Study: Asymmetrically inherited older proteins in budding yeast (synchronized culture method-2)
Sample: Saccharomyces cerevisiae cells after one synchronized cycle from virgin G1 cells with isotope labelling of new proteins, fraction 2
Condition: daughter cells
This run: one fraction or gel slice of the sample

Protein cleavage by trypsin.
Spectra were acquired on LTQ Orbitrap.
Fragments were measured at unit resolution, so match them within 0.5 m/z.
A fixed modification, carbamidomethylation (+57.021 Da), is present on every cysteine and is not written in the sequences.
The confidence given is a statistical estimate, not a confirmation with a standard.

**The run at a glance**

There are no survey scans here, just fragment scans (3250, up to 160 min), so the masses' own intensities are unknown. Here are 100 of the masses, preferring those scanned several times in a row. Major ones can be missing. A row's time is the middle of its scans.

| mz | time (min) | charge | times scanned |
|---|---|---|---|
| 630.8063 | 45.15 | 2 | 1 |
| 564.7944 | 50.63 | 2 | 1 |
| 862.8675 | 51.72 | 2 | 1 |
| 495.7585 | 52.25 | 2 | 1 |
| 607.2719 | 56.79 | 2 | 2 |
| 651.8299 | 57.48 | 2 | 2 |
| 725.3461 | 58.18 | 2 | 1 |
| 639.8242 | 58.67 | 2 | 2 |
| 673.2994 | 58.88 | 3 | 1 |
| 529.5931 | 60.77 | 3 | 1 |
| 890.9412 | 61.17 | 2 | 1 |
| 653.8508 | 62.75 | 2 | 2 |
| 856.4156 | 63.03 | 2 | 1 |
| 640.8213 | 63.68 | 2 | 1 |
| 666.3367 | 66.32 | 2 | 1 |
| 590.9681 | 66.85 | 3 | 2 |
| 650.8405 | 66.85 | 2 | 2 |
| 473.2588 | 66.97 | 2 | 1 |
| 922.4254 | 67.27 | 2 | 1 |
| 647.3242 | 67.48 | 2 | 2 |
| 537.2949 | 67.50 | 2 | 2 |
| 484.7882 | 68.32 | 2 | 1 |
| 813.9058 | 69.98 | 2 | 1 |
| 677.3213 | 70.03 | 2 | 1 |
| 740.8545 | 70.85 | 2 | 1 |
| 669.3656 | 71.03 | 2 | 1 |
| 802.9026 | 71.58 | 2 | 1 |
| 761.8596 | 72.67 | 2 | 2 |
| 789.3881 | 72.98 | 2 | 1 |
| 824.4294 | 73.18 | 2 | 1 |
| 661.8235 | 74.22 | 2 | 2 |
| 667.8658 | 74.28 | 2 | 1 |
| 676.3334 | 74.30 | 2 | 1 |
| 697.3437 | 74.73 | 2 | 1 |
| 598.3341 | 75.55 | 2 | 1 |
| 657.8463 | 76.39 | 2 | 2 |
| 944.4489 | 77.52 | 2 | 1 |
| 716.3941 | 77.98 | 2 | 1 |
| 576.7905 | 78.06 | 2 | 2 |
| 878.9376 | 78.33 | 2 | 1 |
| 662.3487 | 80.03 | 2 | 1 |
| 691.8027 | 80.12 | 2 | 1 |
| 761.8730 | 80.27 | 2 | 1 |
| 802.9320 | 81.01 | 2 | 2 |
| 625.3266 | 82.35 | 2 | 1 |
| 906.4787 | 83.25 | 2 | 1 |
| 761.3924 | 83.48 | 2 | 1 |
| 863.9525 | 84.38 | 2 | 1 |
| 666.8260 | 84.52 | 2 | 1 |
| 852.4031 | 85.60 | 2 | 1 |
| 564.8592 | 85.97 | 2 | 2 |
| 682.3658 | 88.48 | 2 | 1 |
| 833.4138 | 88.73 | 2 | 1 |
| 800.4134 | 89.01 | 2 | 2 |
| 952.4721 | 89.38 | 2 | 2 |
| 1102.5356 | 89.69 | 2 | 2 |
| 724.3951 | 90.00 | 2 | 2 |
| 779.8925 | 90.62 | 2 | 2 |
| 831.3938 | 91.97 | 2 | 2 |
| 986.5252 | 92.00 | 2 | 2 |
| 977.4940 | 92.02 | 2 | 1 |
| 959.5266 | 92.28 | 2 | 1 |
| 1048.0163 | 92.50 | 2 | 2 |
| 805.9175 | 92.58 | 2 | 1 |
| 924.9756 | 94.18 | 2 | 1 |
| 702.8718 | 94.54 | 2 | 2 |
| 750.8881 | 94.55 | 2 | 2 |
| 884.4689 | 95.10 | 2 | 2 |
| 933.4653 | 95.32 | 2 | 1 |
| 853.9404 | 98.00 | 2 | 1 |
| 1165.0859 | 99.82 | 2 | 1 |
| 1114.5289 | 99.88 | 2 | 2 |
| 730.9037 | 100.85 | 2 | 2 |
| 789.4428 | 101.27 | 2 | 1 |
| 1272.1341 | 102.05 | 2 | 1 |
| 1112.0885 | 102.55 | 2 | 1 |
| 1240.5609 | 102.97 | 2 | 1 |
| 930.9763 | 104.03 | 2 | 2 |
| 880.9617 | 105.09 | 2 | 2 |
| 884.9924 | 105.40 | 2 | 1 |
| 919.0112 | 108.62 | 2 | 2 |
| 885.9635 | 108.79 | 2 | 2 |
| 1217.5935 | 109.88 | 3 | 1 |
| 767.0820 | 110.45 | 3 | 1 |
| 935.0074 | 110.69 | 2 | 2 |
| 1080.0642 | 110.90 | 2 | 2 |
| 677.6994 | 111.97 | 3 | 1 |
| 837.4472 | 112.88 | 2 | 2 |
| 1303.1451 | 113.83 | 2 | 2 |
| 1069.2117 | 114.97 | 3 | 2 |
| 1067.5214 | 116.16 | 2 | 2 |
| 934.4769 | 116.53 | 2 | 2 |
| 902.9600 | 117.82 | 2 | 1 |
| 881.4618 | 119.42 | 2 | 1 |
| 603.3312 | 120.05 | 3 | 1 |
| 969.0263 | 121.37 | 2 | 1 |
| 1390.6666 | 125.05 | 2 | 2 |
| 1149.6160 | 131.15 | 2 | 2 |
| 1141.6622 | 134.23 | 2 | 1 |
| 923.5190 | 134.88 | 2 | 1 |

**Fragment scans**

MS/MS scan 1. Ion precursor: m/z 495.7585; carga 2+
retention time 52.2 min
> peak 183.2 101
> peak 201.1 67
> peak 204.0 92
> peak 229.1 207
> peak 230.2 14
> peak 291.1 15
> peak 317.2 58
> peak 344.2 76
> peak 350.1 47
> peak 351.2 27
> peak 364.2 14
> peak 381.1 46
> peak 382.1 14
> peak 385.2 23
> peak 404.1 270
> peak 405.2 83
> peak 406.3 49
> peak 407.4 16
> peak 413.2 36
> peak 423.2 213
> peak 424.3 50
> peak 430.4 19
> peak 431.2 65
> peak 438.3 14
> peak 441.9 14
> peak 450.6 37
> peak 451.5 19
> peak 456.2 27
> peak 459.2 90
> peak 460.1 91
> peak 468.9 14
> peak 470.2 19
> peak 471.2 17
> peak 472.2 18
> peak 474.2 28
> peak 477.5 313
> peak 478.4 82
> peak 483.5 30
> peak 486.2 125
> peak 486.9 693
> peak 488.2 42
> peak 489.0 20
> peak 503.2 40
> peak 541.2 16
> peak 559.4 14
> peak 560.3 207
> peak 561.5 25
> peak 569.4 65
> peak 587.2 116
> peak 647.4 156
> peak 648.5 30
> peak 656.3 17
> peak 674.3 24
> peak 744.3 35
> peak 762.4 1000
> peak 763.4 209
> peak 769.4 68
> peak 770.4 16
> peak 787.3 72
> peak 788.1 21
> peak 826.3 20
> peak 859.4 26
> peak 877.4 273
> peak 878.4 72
Plausible peptides:
1) IDDSGVSIGK - 0.99
From: Glycine--tRNA ligase 1, mitochondrial (GRS1, P38088)
Peaks accounted for:
m/z 204.0: y2+
m/z 317.2: y3+
m/z 404.1: y4+
m/z 503.2: y5+
m/z 560.3: y6+
m/z 647.4: y7+
m/z 762.4: y8+
m/z 877.4: y9+
m/z 229.1: b2+
m/z 344.2: b3+
m/z 431.2: b4+
m/z 488.2: b5+
m/z 587.2: b6+
m/z 674.3: b7+
m/z 787.3: b8+
m/z 744.3: y8-H2O+
m/z 859.4: y9-H2O+
m/z 413.2: b4-H2O+
m/z 569.4: b6-H2O+
m/z 769.4: b8-H2O+
m/z 826.3: b9-H2O+
m/z 201.1: a2+
m/z 486.9: precursor-H2O++
m/z 405.2: y4+ isotope
m/z 561.5: y6+ isotope
m/z 648.5: y7+ isotope
m/z 763.4: y8+ isotope
m/z 770.4: b8-H2O+ isotope
m/z 788.1: b8+ isotope
m/z 878.4: y9+ isotope

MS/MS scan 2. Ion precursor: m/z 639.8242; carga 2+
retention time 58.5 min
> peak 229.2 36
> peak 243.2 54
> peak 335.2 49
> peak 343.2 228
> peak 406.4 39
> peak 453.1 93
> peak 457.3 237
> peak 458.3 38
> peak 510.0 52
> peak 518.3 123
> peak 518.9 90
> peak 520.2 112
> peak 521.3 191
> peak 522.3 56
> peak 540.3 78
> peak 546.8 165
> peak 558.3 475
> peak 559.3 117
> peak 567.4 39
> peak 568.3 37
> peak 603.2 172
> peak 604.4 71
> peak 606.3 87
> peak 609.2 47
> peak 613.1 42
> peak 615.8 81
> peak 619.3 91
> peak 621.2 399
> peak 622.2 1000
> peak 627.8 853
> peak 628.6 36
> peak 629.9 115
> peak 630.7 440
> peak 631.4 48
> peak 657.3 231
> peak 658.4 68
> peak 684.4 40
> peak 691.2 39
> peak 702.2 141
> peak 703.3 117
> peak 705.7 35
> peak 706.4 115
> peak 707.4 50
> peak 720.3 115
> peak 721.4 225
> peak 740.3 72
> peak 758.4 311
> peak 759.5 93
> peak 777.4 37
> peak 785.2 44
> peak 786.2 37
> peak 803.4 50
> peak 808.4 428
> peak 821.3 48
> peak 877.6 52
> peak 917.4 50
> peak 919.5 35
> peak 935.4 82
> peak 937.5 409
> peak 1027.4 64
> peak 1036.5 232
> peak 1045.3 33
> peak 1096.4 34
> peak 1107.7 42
Plausible peptides:
1) EIVESVTDATSK - 0.99
From: Phosphatidate cytidylyltransferase (CDS1, P38221)
Peaks accounted for:
m/z 335.2: y3+
m/z 406.4: y4+
m/z 521.3: y5+
m/z 622.2: y6+
m/z 721.4: y7+
m/z 808.4: y8+
m/z 937.5: y9+
m/z 1036.5: y10+
m/z 518.9: y10++
m/z 243.2: b2+
m/z 558.3: b5+
m/z 657.3: b6+
m/z 758.4: b7+
m/z 919.5: y9-H2O+
m/z 540.3: b5-H2O+
m/z 630.7: precursor-H2O++
m/z 522.3: y5+ isotope
m/z 559.3: b5+ isotope
m/z 658.4: b6+ isotope
m/z 759.5: b7+ isotope

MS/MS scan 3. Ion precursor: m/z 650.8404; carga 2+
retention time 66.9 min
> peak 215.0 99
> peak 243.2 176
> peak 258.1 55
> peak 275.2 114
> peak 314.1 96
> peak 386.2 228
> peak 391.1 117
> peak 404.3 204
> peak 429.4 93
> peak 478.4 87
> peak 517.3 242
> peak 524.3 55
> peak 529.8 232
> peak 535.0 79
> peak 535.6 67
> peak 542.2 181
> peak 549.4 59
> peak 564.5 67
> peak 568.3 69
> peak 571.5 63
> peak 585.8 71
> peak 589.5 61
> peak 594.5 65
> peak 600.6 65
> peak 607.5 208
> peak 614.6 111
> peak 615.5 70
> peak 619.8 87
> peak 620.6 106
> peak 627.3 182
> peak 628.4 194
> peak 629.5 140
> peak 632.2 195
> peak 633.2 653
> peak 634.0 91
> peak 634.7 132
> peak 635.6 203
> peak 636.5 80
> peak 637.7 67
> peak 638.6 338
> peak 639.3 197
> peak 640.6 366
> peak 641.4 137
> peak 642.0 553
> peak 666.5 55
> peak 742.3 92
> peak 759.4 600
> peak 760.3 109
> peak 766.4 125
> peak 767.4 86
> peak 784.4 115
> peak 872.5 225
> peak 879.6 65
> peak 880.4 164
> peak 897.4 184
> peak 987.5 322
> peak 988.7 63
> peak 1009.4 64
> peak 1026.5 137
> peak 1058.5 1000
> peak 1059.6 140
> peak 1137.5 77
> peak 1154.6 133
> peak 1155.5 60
Plausible peptides:
1) LEADLNQLEQK - 0.99
From: Mitochondrial inner membrane i-AAA protease supercomplex subunit MGR3 (MGR3, Q04472)
Peaks accounted for:
m/z 275.2: y2+
m/z 404.3: y3+
m/z 517.3: y4+
m/z 759.4: y6+
m/z 872.5: y7+
m/z 987.5: y8+
m/z 1058.5: y9+
m/z 529.8: y9++
m/z 594.5: y10++
m/z 243.2: b2+
m/z 314.1: b3+
m/z 542.2: b5+
m/z 784.4: b7+
m/z 897.4: b8+
m/z 1026.5: b9+
m/z 1154.6: b10+
m/z 258.1: y2-NH3+
m/z 386.2: y3-H2O+
m/z 627.3: y5-H2O+
m/z 742.3: y6-NH3+
m/z 524.3: b5-H2O+
m/z 639.3: b6-NH3+
m/z 766.4: b7-H2O+
m/z 879.6: b8-H2O+
m/z 880.4: b8-NH3+
m/z 1009.4: b9-NH3+
m/z 1137.5: b10-NH3+
m/z 215.0: a2+
m/z 642.0: precursor-H2O++
m/z 760.3: y6+ isotope
m/z 988.7: y8+ isotope
m/z 1059.6: y9+ isotope
m/z 1155.5: b10+ isotope

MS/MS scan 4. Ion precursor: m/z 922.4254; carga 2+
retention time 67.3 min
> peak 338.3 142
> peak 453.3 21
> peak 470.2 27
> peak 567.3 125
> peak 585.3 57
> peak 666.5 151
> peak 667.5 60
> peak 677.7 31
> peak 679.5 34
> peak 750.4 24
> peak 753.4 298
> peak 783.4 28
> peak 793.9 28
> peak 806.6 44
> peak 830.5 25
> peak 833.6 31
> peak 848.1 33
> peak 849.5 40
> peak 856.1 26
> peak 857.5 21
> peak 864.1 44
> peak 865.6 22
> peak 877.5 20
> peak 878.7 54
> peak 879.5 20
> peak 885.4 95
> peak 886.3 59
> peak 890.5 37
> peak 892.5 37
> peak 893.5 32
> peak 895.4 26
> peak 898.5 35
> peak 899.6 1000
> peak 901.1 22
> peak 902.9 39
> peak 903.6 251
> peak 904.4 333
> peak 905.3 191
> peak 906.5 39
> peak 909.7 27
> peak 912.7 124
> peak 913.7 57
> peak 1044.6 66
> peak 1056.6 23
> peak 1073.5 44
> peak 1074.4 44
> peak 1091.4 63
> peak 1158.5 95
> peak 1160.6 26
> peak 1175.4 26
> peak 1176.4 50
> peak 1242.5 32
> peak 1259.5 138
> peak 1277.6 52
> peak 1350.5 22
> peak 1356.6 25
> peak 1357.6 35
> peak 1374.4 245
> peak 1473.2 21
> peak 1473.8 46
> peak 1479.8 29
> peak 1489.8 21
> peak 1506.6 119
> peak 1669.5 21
Plausible peptides:
1) LGAEVDTNQYSVNDYR - 0.99
From: ER-derived vesicles protein ERV41 (ERV41, Q04651)
Peaks accounted for:
m/z 338.3: y2+
m/z 453.3: y3+
m/z 666.5: y5+
m/z 753.4: y6+
m/z 1044.6: y8+
m/z 1158.5: y9+
m/z 1259.5: y10+
m/z 1374.4: y11+
m/z 1473.8: y12+
m/z 470.2: b5+
m/z 585.3: b6+
m/z 1091.4: b10+
m/z 1277.6: b12+
m/z 1506.6: b14+
m/z 898.5: y7-H2O+
m/z 1242.5: y10-NH3+
m/z 1356.6: y11-H2O+
m/z 1357.6: y11-NH3+
m/z 783.4: b8-NH3+
m/z 1073.5: b10-H2O+
m/z 1074.4: b10-NH3+
m/z 1160.6: b11-H2O+
m/z 1489.8: b14-NH3+
m/z 567.3: y4+ or b6-H2O+
m/z 667.5: y5+ isotope

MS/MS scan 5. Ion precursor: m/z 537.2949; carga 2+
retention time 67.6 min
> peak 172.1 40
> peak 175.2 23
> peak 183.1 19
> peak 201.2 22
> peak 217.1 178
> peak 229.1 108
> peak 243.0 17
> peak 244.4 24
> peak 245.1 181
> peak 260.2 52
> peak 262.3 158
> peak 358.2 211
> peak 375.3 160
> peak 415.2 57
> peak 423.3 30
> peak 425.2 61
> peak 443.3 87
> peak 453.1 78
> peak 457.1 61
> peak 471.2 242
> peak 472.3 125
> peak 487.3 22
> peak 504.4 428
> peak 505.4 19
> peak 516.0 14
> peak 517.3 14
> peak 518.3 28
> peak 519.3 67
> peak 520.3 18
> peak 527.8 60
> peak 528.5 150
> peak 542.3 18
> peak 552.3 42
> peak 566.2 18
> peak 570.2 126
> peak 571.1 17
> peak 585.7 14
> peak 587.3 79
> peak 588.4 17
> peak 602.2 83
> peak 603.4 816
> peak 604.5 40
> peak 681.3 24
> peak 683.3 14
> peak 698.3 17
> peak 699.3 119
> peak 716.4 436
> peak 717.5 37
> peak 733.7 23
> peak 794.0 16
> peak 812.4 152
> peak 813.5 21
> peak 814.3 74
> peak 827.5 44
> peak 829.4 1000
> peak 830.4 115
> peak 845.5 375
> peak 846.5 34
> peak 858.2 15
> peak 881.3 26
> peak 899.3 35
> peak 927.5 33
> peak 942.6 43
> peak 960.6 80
Plausible peptides:
1) IDEIVEISR - 0.99
From: Fatty aldehyde dehydrogenase HFD1 (HFD1, Q04458)
Peaks accounted for:
m/z 175.2: y1+
m/z 262.3: y2+
m/z 375.3: y3+
m/z 504.4: y4+
m/z 603.4: y5+
m/z 716.4: y6+
m/z 845.5: y7+
m/z 423.3: y7++
m/z 960.6: y8+
m/z 229.1: b2+
m/z 358.2: b3+
m/z 471.2: b4+
m/z 570.2: b5+
m/z 699.3: b6+
m/z 812.4: b7+
m/z 899.3: b8+
m/z 245.1: y2-NH3+
m/z 487.3: y4-NH3+
m/z 827.5: y7-H2O+
m/z 942.6: y8-H2O+
m/z 453.1: b4-H2O+
m/z 552.3: b5-H2O+
m/z 681.3: b6-H2O+
m/z 881.3: b8-H2O+
m/z 201.2: a2+
m/z 443.3: a4+
m/z 528.5: precursor-H2O++
m/z 505.4: y4+ isotope
m/z 571.1: b5+ isotope
m/z 604.5: y5+ isotope
m/z 717.5: y6+ isotope
m/z 813.5: b7+ isotope
m/z 846.5: y7+ isotope

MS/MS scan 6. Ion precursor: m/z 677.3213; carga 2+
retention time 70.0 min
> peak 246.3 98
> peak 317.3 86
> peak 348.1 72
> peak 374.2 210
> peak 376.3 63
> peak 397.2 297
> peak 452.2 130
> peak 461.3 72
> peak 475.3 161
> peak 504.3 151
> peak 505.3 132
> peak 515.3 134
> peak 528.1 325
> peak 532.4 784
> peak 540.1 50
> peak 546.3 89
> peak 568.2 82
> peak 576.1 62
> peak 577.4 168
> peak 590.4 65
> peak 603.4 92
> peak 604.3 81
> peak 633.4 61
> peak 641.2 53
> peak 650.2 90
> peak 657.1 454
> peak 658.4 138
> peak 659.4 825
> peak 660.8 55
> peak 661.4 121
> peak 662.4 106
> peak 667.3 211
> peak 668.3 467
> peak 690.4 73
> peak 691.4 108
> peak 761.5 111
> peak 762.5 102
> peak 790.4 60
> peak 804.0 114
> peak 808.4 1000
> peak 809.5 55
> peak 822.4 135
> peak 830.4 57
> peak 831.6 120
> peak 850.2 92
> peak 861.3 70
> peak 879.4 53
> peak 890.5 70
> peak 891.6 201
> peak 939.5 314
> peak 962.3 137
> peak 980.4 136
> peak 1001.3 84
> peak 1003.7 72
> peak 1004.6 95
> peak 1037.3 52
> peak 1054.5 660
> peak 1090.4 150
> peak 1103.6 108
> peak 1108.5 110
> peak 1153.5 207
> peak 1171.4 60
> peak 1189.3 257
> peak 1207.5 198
Plausible peptides:
1) EAVDMEFGTGAVK - 0.99
From: Valine--tRNA ligase, mitochondrial (VAS1, P07806)
Peaks accounted for:
m/z 246.3: y2+
m/z 317.3: y3+
m/z 374.2: y4+
m/z 475.3: y5+
m/z 532.4: y6+
m/z 808.4: y8+
m/z 939.5: y9+
m/z 1054.5: y10+
m/z 528.1: y10++
m/z 1153.5: y11+
m/z 577.4: y11++
m/z 546.3: b5+
m/z 822.4: b7+
m/z 879.4: b8+
m/z 980.4: b9+
m/z 1108.5: b11+
m/z 1207.5: b12+
m/z 515.3: y6-NH3+
m/z 790.4: y8-H2O+
m/z 461.3: y9-H2O++
m/z 397.2: b4-H2O+
m/z 861.3: b8-H2O+
m/z 962.3: b9-H2O+
m/z 1090.4: b11-H2O+
m/z 668.3: precursor-H2O++
m/z 809.5: y8+ isotope

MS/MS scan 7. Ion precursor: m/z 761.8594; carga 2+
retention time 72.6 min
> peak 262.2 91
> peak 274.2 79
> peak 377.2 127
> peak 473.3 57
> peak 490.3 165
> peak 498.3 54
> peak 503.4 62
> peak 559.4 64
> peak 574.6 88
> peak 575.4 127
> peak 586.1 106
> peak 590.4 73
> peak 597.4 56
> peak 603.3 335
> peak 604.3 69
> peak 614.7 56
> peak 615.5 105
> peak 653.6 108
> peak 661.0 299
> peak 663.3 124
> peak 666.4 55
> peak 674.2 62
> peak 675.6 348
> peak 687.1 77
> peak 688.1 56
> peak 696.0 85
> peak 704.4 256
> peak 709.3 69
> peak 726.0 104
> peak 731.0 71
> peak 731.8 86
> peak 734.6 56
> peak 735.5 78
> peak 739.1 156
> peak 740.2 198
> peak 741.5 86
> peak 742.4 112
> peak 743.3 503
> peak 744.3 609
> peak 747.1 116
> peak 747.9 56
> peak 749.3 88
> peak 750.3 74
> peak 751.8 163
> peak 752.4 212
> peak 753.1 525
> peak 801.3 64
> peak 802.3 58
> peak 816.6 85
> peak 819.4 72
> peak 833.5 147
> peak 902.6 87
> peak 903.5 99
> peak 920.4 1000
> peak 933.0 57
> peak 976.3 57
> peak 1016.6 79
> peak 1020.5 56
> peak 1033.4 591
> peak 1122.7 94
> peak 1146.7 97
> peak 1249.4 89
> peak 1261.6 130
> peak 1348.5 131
Plausible peptides:
1) NFDIISENSNDVR - 0.99
From: UPF0357 protein YCL012C (YCL012C, Q8J0M4)
Peaks accounted for:
m/z 274.2: y2+
m/z 503.4: y4+
m/z 590.4: y5+
m/z 704.4: y6+
m/z 833.5: y7+
m/z 920.4: y8+
m/z 1033.4: y9+
m/z 1146.7: y10+
m/z 1261.6: y11+
m/z 262.2: b2+
m/z 377.2: b3+
m/z 490.3: b4+
m/z 603.3: b5+
m/z 819.4: b7+
m/z 1020.5: b9+
m/z 1249.4: b11+
m/z 1016.6: y9-NH3+
m/z 696.0: y12-H2O++
m/z 473.3: b4-NH3+
m/z 801.3: b7-H2O+
m/z 575.4: a5+
m/z 753.1: precursor-H2O++
m/z 604.3: b5+ isotope

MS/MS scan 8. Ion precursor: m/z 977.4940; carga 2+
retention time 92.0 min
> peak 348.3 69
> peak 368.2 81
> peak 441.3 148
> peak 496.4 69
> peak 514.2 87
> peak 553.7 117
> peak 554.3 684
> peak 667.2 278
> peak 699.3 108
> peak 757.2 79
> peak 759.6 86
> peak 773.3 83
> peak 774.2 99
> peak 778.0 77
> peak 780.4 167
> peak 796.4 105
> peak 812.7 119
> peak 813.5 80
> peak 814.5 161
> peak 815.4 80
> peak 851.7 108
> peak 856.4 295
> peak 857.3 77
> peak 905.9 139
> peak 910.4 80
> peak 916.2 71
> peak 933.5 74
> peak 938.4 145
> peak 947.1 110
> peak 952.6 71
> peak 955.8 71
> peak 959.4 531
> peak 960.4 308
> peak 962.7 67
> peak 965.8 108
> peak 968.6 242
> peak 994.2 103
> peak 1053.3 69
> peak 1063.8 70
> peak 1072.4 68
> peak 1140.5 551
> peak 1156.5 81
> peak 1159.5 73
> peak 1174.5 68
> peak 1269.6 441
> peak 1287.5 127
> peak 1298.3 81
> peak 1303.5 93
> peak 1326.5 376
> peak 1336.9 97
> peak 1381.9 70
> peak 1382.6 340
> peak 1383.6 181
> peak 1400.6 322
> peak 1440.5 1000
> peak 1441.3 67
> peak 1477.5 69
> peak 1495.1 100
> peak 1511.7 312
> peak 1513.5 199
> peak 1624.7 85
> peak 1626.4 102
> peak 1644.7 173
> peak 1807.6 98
Plausible peptides:
1) IESLAGGGESDSALILMYK - 0.99
From: Ubiquitin carboxyl-terminal hydrolase 6 (UBP6, P43593)
Peaks accounted for:
m/z 441.3: y3+
m/z 554.3: y4+
m/z 780.4: y6+
m/z 938.4: y8+
m/z 1140.5: y10+
m/z 1269.6: y11+
m/z 1326.5: y12+
m/z 1383.6: y13+
m/z 1440.5: y14+
m/z 1511.7: y15+
m/z 1624.7: y16+
m/z 812.7: y16++
m/z 856.4: y17++
m/z 514.2: b5+
m/z 1174.5: b13+
m/z 1287.5: b14+
m/z 1400.6: b15+
m/z 1513.5: b16+
m/z 1644.7: b17+
m/z 796.4: b9-H2O+
m/z 1156.5: b13-H2O+
m/z 1382.6: b15-H2O+
m/z 667.2: y5+ or b8-H2O+
m/z 968.6: precursor-H2O++

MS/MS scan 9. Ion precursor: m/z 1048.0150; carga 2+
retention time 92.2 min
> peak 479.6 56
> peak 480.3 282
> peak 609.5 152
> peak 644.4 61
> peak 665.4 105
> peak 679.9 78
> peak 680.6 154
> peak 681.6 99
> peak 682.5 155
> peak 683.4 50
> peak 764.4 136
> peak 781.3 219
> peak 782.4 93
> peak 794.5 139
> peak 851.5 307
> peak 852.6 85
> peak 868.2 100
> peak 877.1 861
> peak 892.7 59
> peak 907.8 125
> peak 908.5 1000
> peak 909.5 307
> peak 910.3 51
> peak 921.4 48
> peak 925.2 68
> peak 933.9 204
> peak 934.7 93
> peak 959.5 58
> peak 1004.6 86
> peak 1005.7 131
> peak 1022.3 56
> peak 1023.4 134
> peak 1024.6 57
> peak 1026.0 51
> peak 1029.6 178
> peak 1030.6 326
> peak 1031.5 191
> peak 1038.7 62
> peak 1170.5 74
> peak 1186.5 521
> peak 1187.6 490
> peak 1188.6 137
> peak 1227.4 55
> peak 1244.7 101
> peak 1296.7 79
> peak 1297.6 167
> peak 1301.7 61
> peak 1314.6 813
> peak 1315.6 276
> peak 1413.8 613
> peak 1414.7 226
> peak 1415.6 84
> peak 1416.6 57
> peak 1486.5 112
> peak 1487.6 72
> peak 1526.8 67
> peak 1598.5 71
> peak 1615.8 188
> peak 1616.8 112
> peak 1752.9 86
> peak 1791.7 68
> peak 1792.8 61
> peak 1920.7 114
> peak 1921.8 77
Plausible peptides:
1) VENPEIVQMFGGNAEGLER[+6.0201] - 0.99
From: 1,3-beta-glucan synthase component FKS1 (FKS1, P38631)
Peaks accounted for:
m/z 480.3: y4+
m/z 609.5: y5+
m/z 680.6: y6+
m/z 794.5: y7+
m/z 851.5: y8+
m/z 908.5: y9+
m/z 1186.5: y11+
m/z 1314.6: y12+
m/z 1413.8: y13+
m/z 1526.8: y14+
m/z 1752.9: y16+
m/z 877.1: y16++
m/z 933.9: y17++
m/z 682.5: b6+
m/z 781.3: b7+
m/z 1244.7: b11+
m/z 1301.7: b12+
m/z 1615.8: b15+
m/z 1296.7: y12-H2O+
m/z 1297.6: y12-NH3+
m/z 868.2: y16-H2O++
m/z 925.2: y17-H2O++
m/z 665.4: b6-NH3+
m/z 764.4: b7-NH3+
m/z 892.7: b8-NH3+
m/z 1022.3: b9-H2O+
m/z 1023.4: b9-NH3+
m/z 1170.5: b10-NH3+
m/z 1227.4: b11-NH3+
m/z 683.4: b6+ isotope
m/z 782.4: b7+ isotope
m/z 852.6: y8+ isotope
m/z 1024.6: b9-NH3+ isotope
m/z 1315.6: y12+ isotope
m/z 1414.7: y13+ isotope
m/z 1616.8: b15+ isotope

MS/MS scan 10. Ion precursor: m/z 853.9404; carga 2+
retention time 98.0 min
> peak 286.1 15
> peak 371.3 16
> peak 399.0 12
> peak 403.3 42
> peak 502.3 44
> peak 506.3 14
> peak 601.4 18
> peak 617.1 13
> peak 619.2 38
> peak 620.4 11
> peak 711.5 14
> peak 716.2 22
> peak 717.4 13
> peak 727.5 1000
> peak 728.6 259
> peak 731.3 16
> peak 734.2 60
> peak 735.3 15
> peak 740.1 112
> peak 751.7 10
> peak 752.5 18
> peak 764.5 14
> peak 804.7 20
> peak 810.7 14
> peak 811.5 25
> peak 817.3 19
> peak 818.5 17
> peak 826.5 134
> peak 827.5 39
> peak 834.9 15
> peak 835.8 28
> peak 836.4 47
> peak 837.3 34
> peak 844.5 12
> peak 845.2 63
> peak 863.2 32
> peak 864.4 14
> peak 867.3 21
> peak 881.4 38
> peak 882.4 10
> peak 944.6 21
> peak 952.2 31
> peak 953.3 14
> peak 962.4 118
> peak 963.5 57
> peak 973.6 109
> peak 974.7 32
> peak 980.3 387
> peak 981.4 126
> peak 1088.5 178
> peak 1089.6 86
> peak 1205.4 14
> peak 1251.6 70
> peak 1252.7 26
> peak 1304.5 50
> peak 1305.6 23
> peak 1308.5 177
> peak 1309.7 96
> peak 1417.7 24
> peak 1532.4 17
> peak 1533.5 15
Plausible peptides:
1) VEGIGYDFVPQVLDR - 0.99
From: Cystathionine beta-synthase (CYS4, P32582)
Peaks accounted for:
m/z 403.3: y3+
m/z 502.3: y4+
m/z 727.5: y6+
m/z 826.5: y7+
m/z 973.6: y8+
m/z 1088.5: y9+
m/z 1251.6: y10+
m/z 1308.5: y11+
m/z 740.1: y13++
m/z 804.7: y14++
m/z 619.2: b6+
m/z 734.2: b7+
m/z 881.4: b8+
m/z 980.3: b9+
m/z 1304.5: b12+
m/z 1417.7: b13+
m/z 716.2: b7-H2O+
m/z 863.2: b8-H2O+
m/z 962.4: b9-H2O+
m/z 620.4: b6+ isotope
m/z 728.6: y6+ isotope
m/z 735.3: b7+ isotope
m/z 827.5: y7+ isotope
m/z 864.4: b8-H2O+ isotope
m/z 882.4: b8+ isotope
m/z 963.5: b9-H2O+ isotope
m/z 974.7: y8+ isotope
m/z 981.4: b9+ isotope
m/z 1089.6: y9+ isotope
m/z 1252.7: y10+ isotope
m/z 1305.6: b12+ isotope
m/z 1309.7: y11+ isotope

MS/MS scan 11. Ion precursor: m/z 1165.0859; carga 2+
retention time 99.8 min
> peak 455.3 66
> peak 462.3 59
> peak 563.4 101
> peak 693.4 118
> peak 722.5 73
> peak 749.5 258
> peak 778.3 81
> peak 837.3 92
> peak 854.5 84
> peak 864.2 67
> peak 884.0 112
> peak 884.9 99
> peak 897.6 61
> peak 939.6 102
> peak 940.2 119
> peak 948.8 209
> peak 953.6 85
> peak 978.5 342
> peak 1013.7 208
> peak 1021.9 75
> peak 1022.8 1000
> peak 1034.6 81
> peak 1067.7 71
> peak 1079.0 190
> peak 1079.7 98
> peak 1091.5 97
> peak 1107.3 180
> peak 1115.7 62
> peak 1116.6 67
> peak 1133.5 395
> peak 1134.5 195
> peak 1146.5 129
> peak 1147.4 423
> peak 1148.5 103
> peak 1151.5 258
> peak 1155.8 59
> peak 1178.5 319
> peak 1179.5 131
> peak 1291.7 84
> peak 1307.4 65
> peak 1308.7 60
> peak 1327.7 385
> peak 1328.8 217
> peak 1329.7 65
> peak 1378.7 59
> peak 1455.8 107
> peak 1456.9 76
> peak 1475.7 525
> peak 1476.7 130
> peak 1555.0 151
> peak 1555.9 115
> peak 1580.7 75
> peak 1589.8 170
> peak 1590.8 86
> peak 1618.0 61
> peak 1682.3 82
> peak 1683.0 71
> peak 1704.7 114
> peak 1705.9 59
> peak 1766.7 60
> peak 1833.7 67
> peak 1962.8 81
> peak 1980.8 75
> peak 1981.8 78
Plausible peptides:
1) ATLPLEDNPSISINDWTISSR - 0.99
From: Type 2A phosphatase activator TIP41 (TIP41, Q12199)
Peaks accounted for:
m/z 462.3: y4+
m/z 563.4: y5+
m/z 749.5: y6+
m/z 978.5: y8+
m/z 1091.5: y9+
m/z 1178.5: y10+
m/z 1291.7: y11+
m/z 1378.7: y12+
m/z 1475.7: y13+
m/z 1589.8: y14+
m/z 1704.7: y15+
m/z 1833.7: y16+
m/z 1022.8: y18++
m/z 1079.0: y19++
m/z 854.5: b8+
m/z 1151.5: b11+
m/z 1580.7: b15+
m/z 1766.7: b16+
m/z 1980.8: b18+
m/z 722.5: b7-H2O+
m/z 837.3: b8-NH3+
m/z 1133.5: b11-H2O+
m/z 1134.5: b11-H2O+ isotope
m/z 1179.5: y10+ isotope
m/z 1476.7: y13+ isotope
m/z 1590.8: y14+ isotope
m/z 1705.9: y15+ isotope
m/z 1981.8: b18+ isotope

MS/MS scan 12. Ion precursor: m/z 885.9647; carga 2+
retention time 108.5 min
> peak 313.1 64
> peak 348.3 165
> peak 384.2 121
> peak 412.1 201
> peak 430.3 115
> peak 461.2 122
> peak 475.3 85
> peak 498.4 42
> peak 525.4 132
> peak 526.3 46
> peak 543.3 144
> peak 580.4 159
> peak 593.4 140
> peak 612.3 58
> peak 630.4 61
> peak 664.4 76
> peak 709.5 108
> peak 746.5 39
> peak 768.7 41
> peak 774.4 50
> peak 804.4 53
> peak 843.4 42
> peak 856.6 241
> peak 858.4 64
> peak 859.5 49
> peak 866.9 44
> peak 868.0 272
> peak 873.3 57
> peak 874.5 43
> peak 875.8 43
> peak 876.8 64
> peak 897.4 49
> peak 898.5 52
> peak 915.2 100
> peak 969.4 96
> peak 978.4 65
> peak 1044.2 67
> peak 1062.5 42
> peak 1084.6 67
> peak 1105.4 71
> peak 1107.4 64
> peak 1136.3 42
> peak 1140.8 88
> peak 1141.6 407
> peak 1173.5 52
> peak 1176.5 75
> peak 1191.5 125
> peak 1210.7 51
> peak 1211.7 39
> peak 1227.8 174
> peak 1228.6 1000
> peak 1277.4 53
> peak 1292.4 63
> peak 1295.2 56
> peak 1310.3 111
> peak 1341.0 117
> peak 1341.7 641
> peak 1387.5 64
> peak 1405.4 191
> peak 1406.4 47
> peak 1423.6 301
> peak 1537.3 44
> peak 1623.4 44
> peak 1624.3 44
Plausible peptides:
1) ESNVISGDIFELINSK[+6.0201] - 0.99
From: LAS seventeen-binding protein 1 (LSB1, P53281)
Peaks accounted for:
m/z 580.4: y5+
m/z 709.5: y6+
m/z 856.6: y7+
m/z 969.4: y8+
m/z 1084.6: y9+
m/z 1141.6: y10+
m/z 1228.6: y11+
m/z 1341.7: y12+
m/z 430.3: b4+
m/z 543.3: b5+
m/z 630.4: b6+
m/z 915.2: b9+
m/z 1062.5: b10+
m/z 1191.5: b11+
m/z 1210.7: y11-H2O+
m/z 1423.6: y13-NH3+
m/z 313.1: b3-H2O+
m/z 412.1: b4-H2O+
m/z 525.4: b5-H2O+
m/z 612.3: b6-H2O+
m/z 897.4: b9-H2O+
m/z 898.5: b9-NH3+
m/z 1173.5: b11-H2O+
m/z 774.4: a8+

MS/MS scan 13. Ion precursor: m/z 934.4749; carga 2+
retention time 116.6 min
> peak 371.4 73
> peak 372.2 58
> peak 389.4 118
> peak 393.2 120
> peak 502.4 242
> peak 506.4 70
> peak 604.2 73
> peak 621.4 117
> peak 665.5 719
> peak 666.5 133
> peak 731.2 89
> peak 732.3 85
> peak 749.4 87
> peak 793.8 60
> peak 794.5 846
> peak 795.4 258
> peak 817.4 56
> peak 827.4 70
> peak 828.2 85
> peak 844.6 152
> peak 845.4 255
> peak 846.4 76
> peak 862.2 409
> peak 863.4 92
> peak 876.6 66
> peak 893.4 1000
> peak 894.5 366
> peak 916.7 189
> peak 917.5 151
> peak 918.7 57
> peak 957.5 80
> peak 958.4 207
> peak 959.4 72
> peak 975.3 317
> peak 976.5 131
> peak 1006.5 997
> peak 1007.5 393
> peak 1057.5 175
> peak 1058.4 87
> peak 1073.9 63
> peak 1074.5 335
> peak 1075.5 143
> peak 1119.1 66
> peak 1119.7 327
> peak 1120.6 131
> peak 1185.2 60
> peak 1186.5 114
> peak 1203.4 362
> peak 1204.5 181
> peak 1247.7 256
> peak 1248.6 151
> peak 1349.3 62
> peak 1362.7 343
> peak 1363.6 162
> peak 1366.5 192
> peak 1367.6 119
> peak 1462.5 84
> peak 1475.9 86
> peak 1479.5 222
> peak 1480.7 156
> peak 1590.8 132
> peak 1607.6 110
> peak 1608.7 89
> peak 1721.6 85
Plausible peptides:
1) YNDLDQIIVEYLQNK - 0.99
From: Transcription elongation factor SPT6 (SPT6, P23615)
Peaks accounted for:
m/z 389.4: y3+
m/z 502.4: y4+
m/z 665.5: y5+
m/z 794.5: y6+
m/z 893.4: y7+
m/z 1006.5: y8+
m/z 1119.7: y9+
m/z 1247.7: y10+
m/z 1362.7: y11+
m/z 1475.9: y12+
m/z 1590.8: y13+
m/z 393.2: b3+
m/z 621.4: b5+
m/z 749.4: b6+
m/z 862.2: b7+
m/z 975.3: b8+
m/z 1074.5: b9+
m/z 1203.4: b10+
m/z 1366.5: b11+
m/z 1479.5: b12+
m/z 1607.6: b13+
m/z 1721.6: b14+
m/z 876.6: y7-NH3+
m/z 604.2: b5-NH3+
m/z 731.2: b6-H2O+
m/z 845.4: b7-NH3+
m/z 957.5: b8-H2O+
m/z 958.4: b8-NH3+
m/z 1057.5: b9-NH3+
m/z 1186.5: b10-NH3+
m/z 1462.5: b12-NH3+
m/z 666.5: y5+ isotope
m/z 795.4: y6+ isotope
m/z 846.4: b7-NH3+ isotope
m/z 863.4: b7+ isotope
m/z 894.5: y7+ isotope
m/z 959.4: b8-NH3+ isotope
m/z 976.5: b8+ isotope
m/z 1007.5: y8+ isotope
m/z 1058.4: b9-NH3+ isotope
m/z 1075.5: b9+ isotope
m/z 1120.6: y9+ isotope
m/z 1204.5: b10+ isotope
m/z 1248.6: y10+ isotope
m/z 1363.6: y11+ isotope
m/z 1367.6: b11+ isotope
m/z 1480.7: b12+ isotope
m/z 1608.7: b13+ isotope

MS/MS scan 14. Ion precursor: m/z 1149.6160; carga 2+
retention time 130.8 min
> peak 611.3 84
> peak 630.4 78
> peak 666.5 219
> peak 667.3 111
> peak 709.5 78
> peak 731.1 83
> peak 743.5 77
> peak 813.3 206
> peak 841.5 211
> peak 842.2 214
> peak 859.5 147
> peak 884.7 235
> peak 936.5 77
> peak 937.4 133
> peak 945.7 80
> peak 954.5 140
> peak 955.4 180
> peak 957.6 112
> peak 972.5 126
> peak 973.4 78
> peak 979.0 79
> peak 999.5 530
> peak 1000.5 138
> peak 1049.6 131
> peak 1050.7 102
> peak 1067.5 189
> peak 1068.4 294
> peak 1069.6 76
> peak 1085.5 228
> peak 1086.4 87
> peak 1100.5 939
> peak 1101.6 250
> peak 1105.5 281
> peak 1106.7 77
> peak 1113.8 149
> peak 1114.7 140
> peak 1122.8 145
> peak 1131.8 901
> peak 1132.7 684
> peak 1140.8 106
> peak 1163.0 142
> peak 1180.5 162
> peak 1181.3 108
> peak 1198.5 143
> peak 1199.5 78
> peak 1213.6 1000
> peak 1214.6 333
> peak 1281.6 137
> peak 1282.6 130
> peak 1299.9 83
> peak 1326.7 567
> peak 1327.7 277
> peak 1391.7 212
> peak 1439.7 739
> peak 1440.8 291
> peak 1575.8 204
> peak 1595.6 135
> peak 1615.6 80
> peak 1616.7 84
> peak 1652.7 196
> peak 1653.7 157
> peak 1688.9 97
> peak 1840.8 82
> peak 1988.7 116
Plausible peptides:
1) QLTDSTGGVLLLTDAFSTAIFK - 0.99
From: Protein transport protein SEC23 (SEC23, P15303)
Peaks accounted for:
m/z 666.5: y6+
m/z 813.3: y7+
m/z 884.7: y8+
m/z 999.5: y9+
m/z 1100.5: y10+
m/z 1213.6: y11+
m/z 1326.7: y12+
m/z 1439.7: y13+
m/z 1595.6: y15+
m/z 1652.7: y16+
m/z 1840.8: y18+
m/z 979.0: y19++
m/z 859.5: b9+
m/z 972.5: b10+
m/z 1085.5: b11+
m/z 1198.5: b12+
m/z 1299.9: b13+
m/z 841.5: b9-H2O+
m/z 842.2: b9-NH3+
m/z 954.5: b10-H2O+
m/z 955.4: b10-NH3+
m/z 1067.5: b11-H2O+
m/z 1068.4: b11-NH3+
m/z 1180.5: b12-H2O+
m/z 1281.6: b13-H2O+
m/z 1140.8: precursor-H2O++
m/z 973.4: b10+ isotope
m/z 1000.5: y9+ isotope
m/z 1069.6: b11-NH3+ isotope
m/z 1086.4: b11+ isotope
m/z 1101.6: y10+ isotope
m/z 1181.3: b12-H2O+ isotope
m/z 1199.5: b12+ isotope
m/z 1214.6: y11+ isotope
m/z 1327.7: y12+ isotope
m/z 1440.8: y13+ isotope
m/z 1653.7: y16+ isotope

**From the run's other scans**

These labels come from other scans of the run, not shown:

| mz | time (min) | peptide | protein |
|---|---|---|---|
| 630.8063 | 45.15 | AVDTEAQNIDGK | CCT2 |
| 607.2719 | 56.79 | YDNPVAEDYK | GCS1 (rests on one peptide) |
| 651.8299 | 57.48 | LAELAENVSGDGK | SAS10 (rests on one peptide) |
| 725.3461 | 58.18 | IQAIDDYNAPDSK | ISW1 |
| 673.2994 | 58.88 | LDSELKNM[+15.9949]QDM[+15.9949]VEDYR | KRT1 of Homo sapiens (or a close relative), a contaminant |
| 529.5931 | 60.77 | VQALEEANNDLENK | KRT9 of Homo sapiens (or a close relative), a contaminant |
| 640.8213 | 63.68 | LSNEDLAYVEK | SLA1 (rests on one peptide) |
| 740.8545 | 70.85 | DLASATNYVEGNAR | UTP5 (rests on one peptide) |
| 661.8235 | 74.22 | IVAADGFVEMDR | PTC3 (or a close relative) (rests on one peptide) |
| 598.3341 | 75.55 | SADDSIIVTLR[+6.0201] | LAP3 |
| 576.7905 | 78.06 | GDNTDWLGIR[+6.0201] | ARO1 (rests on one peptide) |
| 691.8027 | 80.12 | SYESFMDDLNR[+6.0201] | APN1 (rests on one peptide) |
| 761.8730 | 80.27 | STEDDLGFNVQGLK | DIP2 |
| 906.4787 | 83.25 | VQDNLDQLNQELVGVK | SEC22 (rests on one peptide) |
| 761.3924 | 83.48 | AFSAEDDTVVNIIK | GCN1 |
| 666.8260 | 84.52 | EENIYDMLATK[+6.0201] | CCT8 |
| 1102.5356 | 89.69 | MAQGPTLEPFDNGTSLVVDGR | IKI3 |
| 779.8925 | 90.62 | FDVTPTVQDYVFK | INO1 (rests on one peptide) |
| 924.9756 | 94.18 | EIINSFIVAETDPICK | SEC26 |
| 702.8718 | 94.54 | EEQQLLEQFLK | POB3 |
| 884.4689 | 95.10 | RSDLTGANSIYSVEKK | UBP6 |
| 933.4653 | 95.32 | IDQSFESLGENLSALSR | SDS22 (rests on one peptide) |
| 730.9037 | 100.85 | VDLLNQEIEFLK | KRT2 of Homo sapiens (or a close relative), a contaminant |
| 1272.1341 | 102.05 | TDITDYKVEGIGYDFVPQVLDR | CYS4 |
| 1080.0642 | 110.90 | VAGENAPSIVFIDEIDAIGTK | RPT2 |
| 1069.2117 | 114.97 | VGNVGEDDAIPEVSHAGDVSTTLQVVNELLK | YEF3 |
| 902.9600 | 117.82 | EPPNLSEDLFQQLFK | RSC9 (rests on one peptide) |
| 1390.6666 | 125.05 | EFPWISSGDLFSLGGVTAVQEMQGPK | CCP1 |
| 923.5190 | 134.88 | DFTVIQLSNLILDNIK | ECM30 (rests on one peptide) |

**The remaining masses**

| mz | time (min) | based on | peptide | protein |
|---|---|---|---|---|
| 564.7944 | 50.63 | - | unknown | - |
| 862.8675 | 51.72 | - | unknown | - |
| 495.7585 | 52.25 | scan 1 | IDDSGVSIGK | GRS1 |
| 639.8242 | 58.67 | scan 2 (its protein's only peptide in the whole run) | EIVESVTDATSK | CDS1 (rests on one peptide) |
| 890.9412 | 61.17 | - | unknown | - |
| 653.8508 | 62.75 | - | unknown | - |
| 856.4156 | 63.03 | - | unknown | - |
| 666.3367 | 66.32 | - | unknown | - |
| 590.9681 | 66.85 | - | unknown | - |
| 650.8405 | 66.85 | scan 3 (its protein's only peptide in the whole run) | LEADLNQLEQK | MGR3 (rests on one peptide) |
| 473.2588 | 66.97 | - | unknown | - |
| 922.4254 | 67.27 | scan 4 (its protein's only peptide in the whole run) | LGAEVDTNQYSVNDYR | ERV41 (rests on one peptide) |
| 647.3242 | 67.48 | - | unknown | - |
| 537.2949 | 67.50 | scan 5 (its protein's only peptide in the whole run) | IDEIVEISR | HFD1 (rests on one peptide) |
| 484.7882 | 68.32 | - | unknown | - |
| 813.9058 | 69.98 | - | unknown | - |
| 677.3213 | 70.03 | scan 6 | EAVDMEFGTGAVK | VAS1 |
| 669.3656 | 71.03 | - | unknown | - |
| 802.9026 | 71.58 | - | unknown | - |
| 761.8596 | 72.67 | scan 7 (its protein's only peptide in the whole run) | NFDIISENSNDVR | YCL012C (rests on one peptide) |
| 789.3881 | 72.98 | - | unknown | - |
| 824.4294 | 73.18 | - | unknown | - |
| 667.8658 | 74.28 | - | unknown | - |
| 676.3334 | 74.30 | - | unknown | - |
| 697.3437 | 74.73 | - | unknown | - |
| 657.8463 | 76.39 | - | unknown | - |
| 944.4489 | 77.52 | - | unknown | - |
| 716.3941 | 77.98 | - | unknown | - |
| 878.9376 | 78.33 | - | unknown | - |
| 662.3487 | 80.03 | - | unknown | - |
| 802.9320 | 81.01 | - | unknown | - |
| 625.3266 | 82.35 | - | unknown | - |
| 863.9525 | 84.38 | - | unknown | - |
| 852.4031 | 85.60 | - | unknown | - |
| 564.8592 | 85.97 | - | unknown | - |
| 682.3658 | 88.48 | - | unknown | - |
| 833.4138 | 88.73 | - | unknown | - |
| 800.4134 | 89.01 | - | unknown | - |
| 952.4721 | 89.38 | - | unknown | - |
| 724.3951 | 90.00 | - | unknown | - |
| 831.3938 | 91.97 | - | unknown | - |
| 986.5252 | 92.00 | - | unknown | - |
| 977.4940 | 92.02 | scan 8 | IESLAGGGESDSALILMYK | UBP6 |
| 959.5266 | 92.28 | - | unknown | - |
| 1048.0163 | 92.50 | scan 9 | VENPEIVQMFGGNAEGLER[+6.0201] | FKS1 |
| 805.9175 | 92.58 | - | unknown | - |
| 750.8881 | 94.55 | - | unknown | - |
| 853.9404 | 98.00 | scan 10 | VEGIGYDFVPQVLDR | CYS4 |
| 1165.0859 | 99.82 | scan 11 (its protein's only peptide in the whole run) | ATLPLEDNPSISINDWTISSR | TIP41 (rests on one peptide) |
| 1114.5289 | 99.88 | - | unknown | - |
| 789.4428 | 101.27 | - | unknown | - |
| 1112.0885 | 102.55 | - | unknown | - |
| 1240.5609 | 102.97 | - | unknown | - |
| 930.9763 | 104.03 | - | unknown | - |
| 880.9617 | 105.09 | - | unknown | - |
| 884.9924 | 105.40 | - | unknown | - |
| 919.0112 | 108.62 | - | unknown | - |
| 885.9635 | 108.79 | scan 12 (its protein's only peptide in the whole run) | ESNVISGDIFELINSK[+6.0201] | LSB1 (rests on one peptide) |
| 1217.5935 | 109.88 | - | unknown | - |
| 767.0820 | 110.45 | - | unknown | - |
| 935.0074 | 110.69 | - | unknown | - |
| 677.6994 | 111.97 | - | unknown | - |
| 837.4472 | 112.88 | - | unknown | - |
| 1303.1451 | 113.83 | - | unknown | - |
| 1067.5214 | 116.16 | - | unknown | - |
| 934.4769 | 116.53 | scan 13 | YNDLDQIIVEYLQNK | SPT6 |
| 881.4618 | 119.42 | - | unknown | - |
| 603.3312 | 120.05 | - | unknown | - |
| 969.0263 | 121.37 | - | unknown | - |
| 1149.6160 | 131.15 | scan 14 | QLTDSTGGVLLLTDAFSTAIFK | SEC23 |
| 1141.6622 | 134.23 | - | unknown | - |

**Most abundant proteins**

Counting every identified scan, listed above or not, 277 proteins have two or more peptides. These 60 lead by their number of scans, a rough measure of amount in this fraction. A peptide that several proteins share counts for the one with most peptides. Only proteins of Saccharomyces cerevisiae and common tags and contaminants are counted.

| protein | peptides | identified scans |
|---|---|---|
| Pyruvate decarboxylase isozyme 1 (PDC1, P06169) | 3 | 46 |
| Keratin, type II cytoskeletal 1 (KRT1, P04264, Homo sapiens), a common contaminant | 7 | 39 |
| Pyruvate kinase 1 (CDC19, P00549) | 5 | 32 |
| Peroxiredoxin AHP1 (AHP1, P38013) | 3 | 22 |
| Phosphoglycerate mutase 1 (GPM1, P00950) | 2 | 19 |
| Heat shock protein SSA2 (SSA2, P10592) | 9 | 17 |
| Ribosome-associated molecular chaperone SSB2 (SSB2, P40150) (or a close relative) | 9 | 16 |
| Elongation factor 2 (EFT1, P32324) | 10 | 14 |
| Elongation factor 3A (YEF3, P16521) | 7 | 12 |
| Keratin, type I cytoskeletal 10 (KRT10, P13645, Homo sapiens), a common contaminant | 6 | 11 |
| eIF-2-alpha kinase activator GCN1 (GCN1, P33892) | 10 | 10 |
| Multifunctional protein URA2 (URA2, P07259) | 8 | 8 |
| Protein transport protein SEC31 (SEC31, P38968) | 7 | 8 |
| Eukaryotic translation initiation factor 4B (TIF3, P34167) | 5 | 8 |
| ATP-dependent molecular chaperone HSC82 (HSC82, P15108) (or a close relative) | 5 | 8 |
| Ubiquitin-activating enzyme E1 1 (UBA1, P22515) | 5 | 8 |
| Fatty acid synthase subunit beta (FAS1, P07149) | 4 | 8 |
| Fatty acid synthase subunit alpha (FAS2, P19097) | 6 | 7 |
| ATP-dependent 6-phosphofructokinase subunit beta (PFK2, P16862) | 6 | 7 |
| Glycine--tRNA ligase 1, mitochondrial (GRS1, P38088) | 6 | 7 |
| Leucine--tRNA ligase, cytoplasmic (CDC60, P26637) | 6 | 7 |
| Keratin, type II cytoskeletal 2 epidermal (KRT2, P35908, Homo sapiens), a common contaminant | 5 | 7 |
| V-type proton ATPase subunit B (VMA2, P16140) | 4 | 7 |
| ATP-dependent 6-phosphofructokinase subunit alpha (PFK1, P16861) | 4 | 7 |
| Dihydrolipoyl dehydrogenase, mitochondrial (LPD1, P09624) | 4 | 7 |
| Phosphoglycerate kinase (PGK1, P00560) | 4 | 7 |
| Large ribosomal subunit protein eL22A (RPL22A, P05749) | 2 | 7 |
| rRNA biogenesis protein RRP5 (RRP5, Q05022) | 6 | 6 |
| Valine--tRNA ligase, mitochondrial (VAS1, P07806) | 6 | 6 |
| Acetyl-CoA carboxylase (ACC1, Q00955) | 5 | 6 |
| Cystathionine beta-synthase (CYS4, P32582) | 5 | 6 |
| Protein disulfide-isomerase (PDI1, P17967) | 5 | 6 |
| Coatomer subunit beta (SEC26, P41810) | 5 | 6 |
| Isocitrate dehydrogenase [NAD] subunit 1, mitochondrial (IDH1, P28834) | 4 | 6 |
| T-complex protein 1 subunit alpha (TCP1, P12612) | 4 | 6 |
| Elongator complex protein 1 (IKI3, Q06706) | 4 | 6 |
| Inosine-5'-monophosphate dehydrogenase 3 (IMD3, P50095) | 4 | 6 |
| Keratin, type I cytoskeletal 9 (KRT9, P35527, Homo sapiens), a common contaminant | 4 | 6 |
| V-type proton ATPase catalytic subunit A (VMA1, P17255) | 3 | 6 |
| Glyceraldehyde-3-phosphate dehydrogenase 3 (TDH3, P00359) | 2 | 6 |
| Small ribosomal subunit protein RACK1 (ASC1, P38011) | 2 | 6 |
| Midasin (MDN1, Q12019) | 5 | 5 |
| Succinate--CoA ligase [ADP-forming] subunit beta, mitochondrial (LSC2, P53312) | 5 | 5 |
| Nucleolar GTP-binding protein 1 (NOG1, Q02892) | 5 | 5 |
| Enolase 2 (ENO2, P00925) | 5 | 5 |
| ISWI chromatin-remodeling complex ATPase ISW1 (ISW1, P38144) | 5 | 5 |
| Nucleolar protein 56 (NOP56, Q12460) | 4 | 5 |
| Clathrin heavy chain (CHC1, P22137) | 4 | 5 |
| Heat shock protein 104 (HSP104, P31539) | 4 | 5 |
| Protein transport protein SEC23 (SEC23, P15303) | 4 | 5 |
| Heat shock protein STI1 (STI1, P15705) | 4 | 5 |
| Heat shock protein 78, mitochondrial (HSP78, P33416) | 4 | 5 |
| Potassium-activated aldehyde dehydrogenase, mitochondrial (ALD4, P46367) | 4 | 5 |
| Heat shock protein SSA1 (SSA1, P10591) | 3 | 5 |
| ATP synthase subunit gamma, mitochondrial (ATP3, P38077) | 3 | 5 |
| Heat shock protein homolog SSE1 (SSE1, P32589) | 3 | 5 |
| T-complex protein 1 subunit theta (CCT8, P47079) | 3 | 5 |
| FACT complex subunit POB3 (POB3, Q04636) | 3 | 5 |
| 26S proteasome regulatory subunit 4 homolog (RPT2, P40327) | 3 | 5 |
| Phenylalanine--tRNA ligase alpha subunit (FRS2, P15625) | 3 | 5 |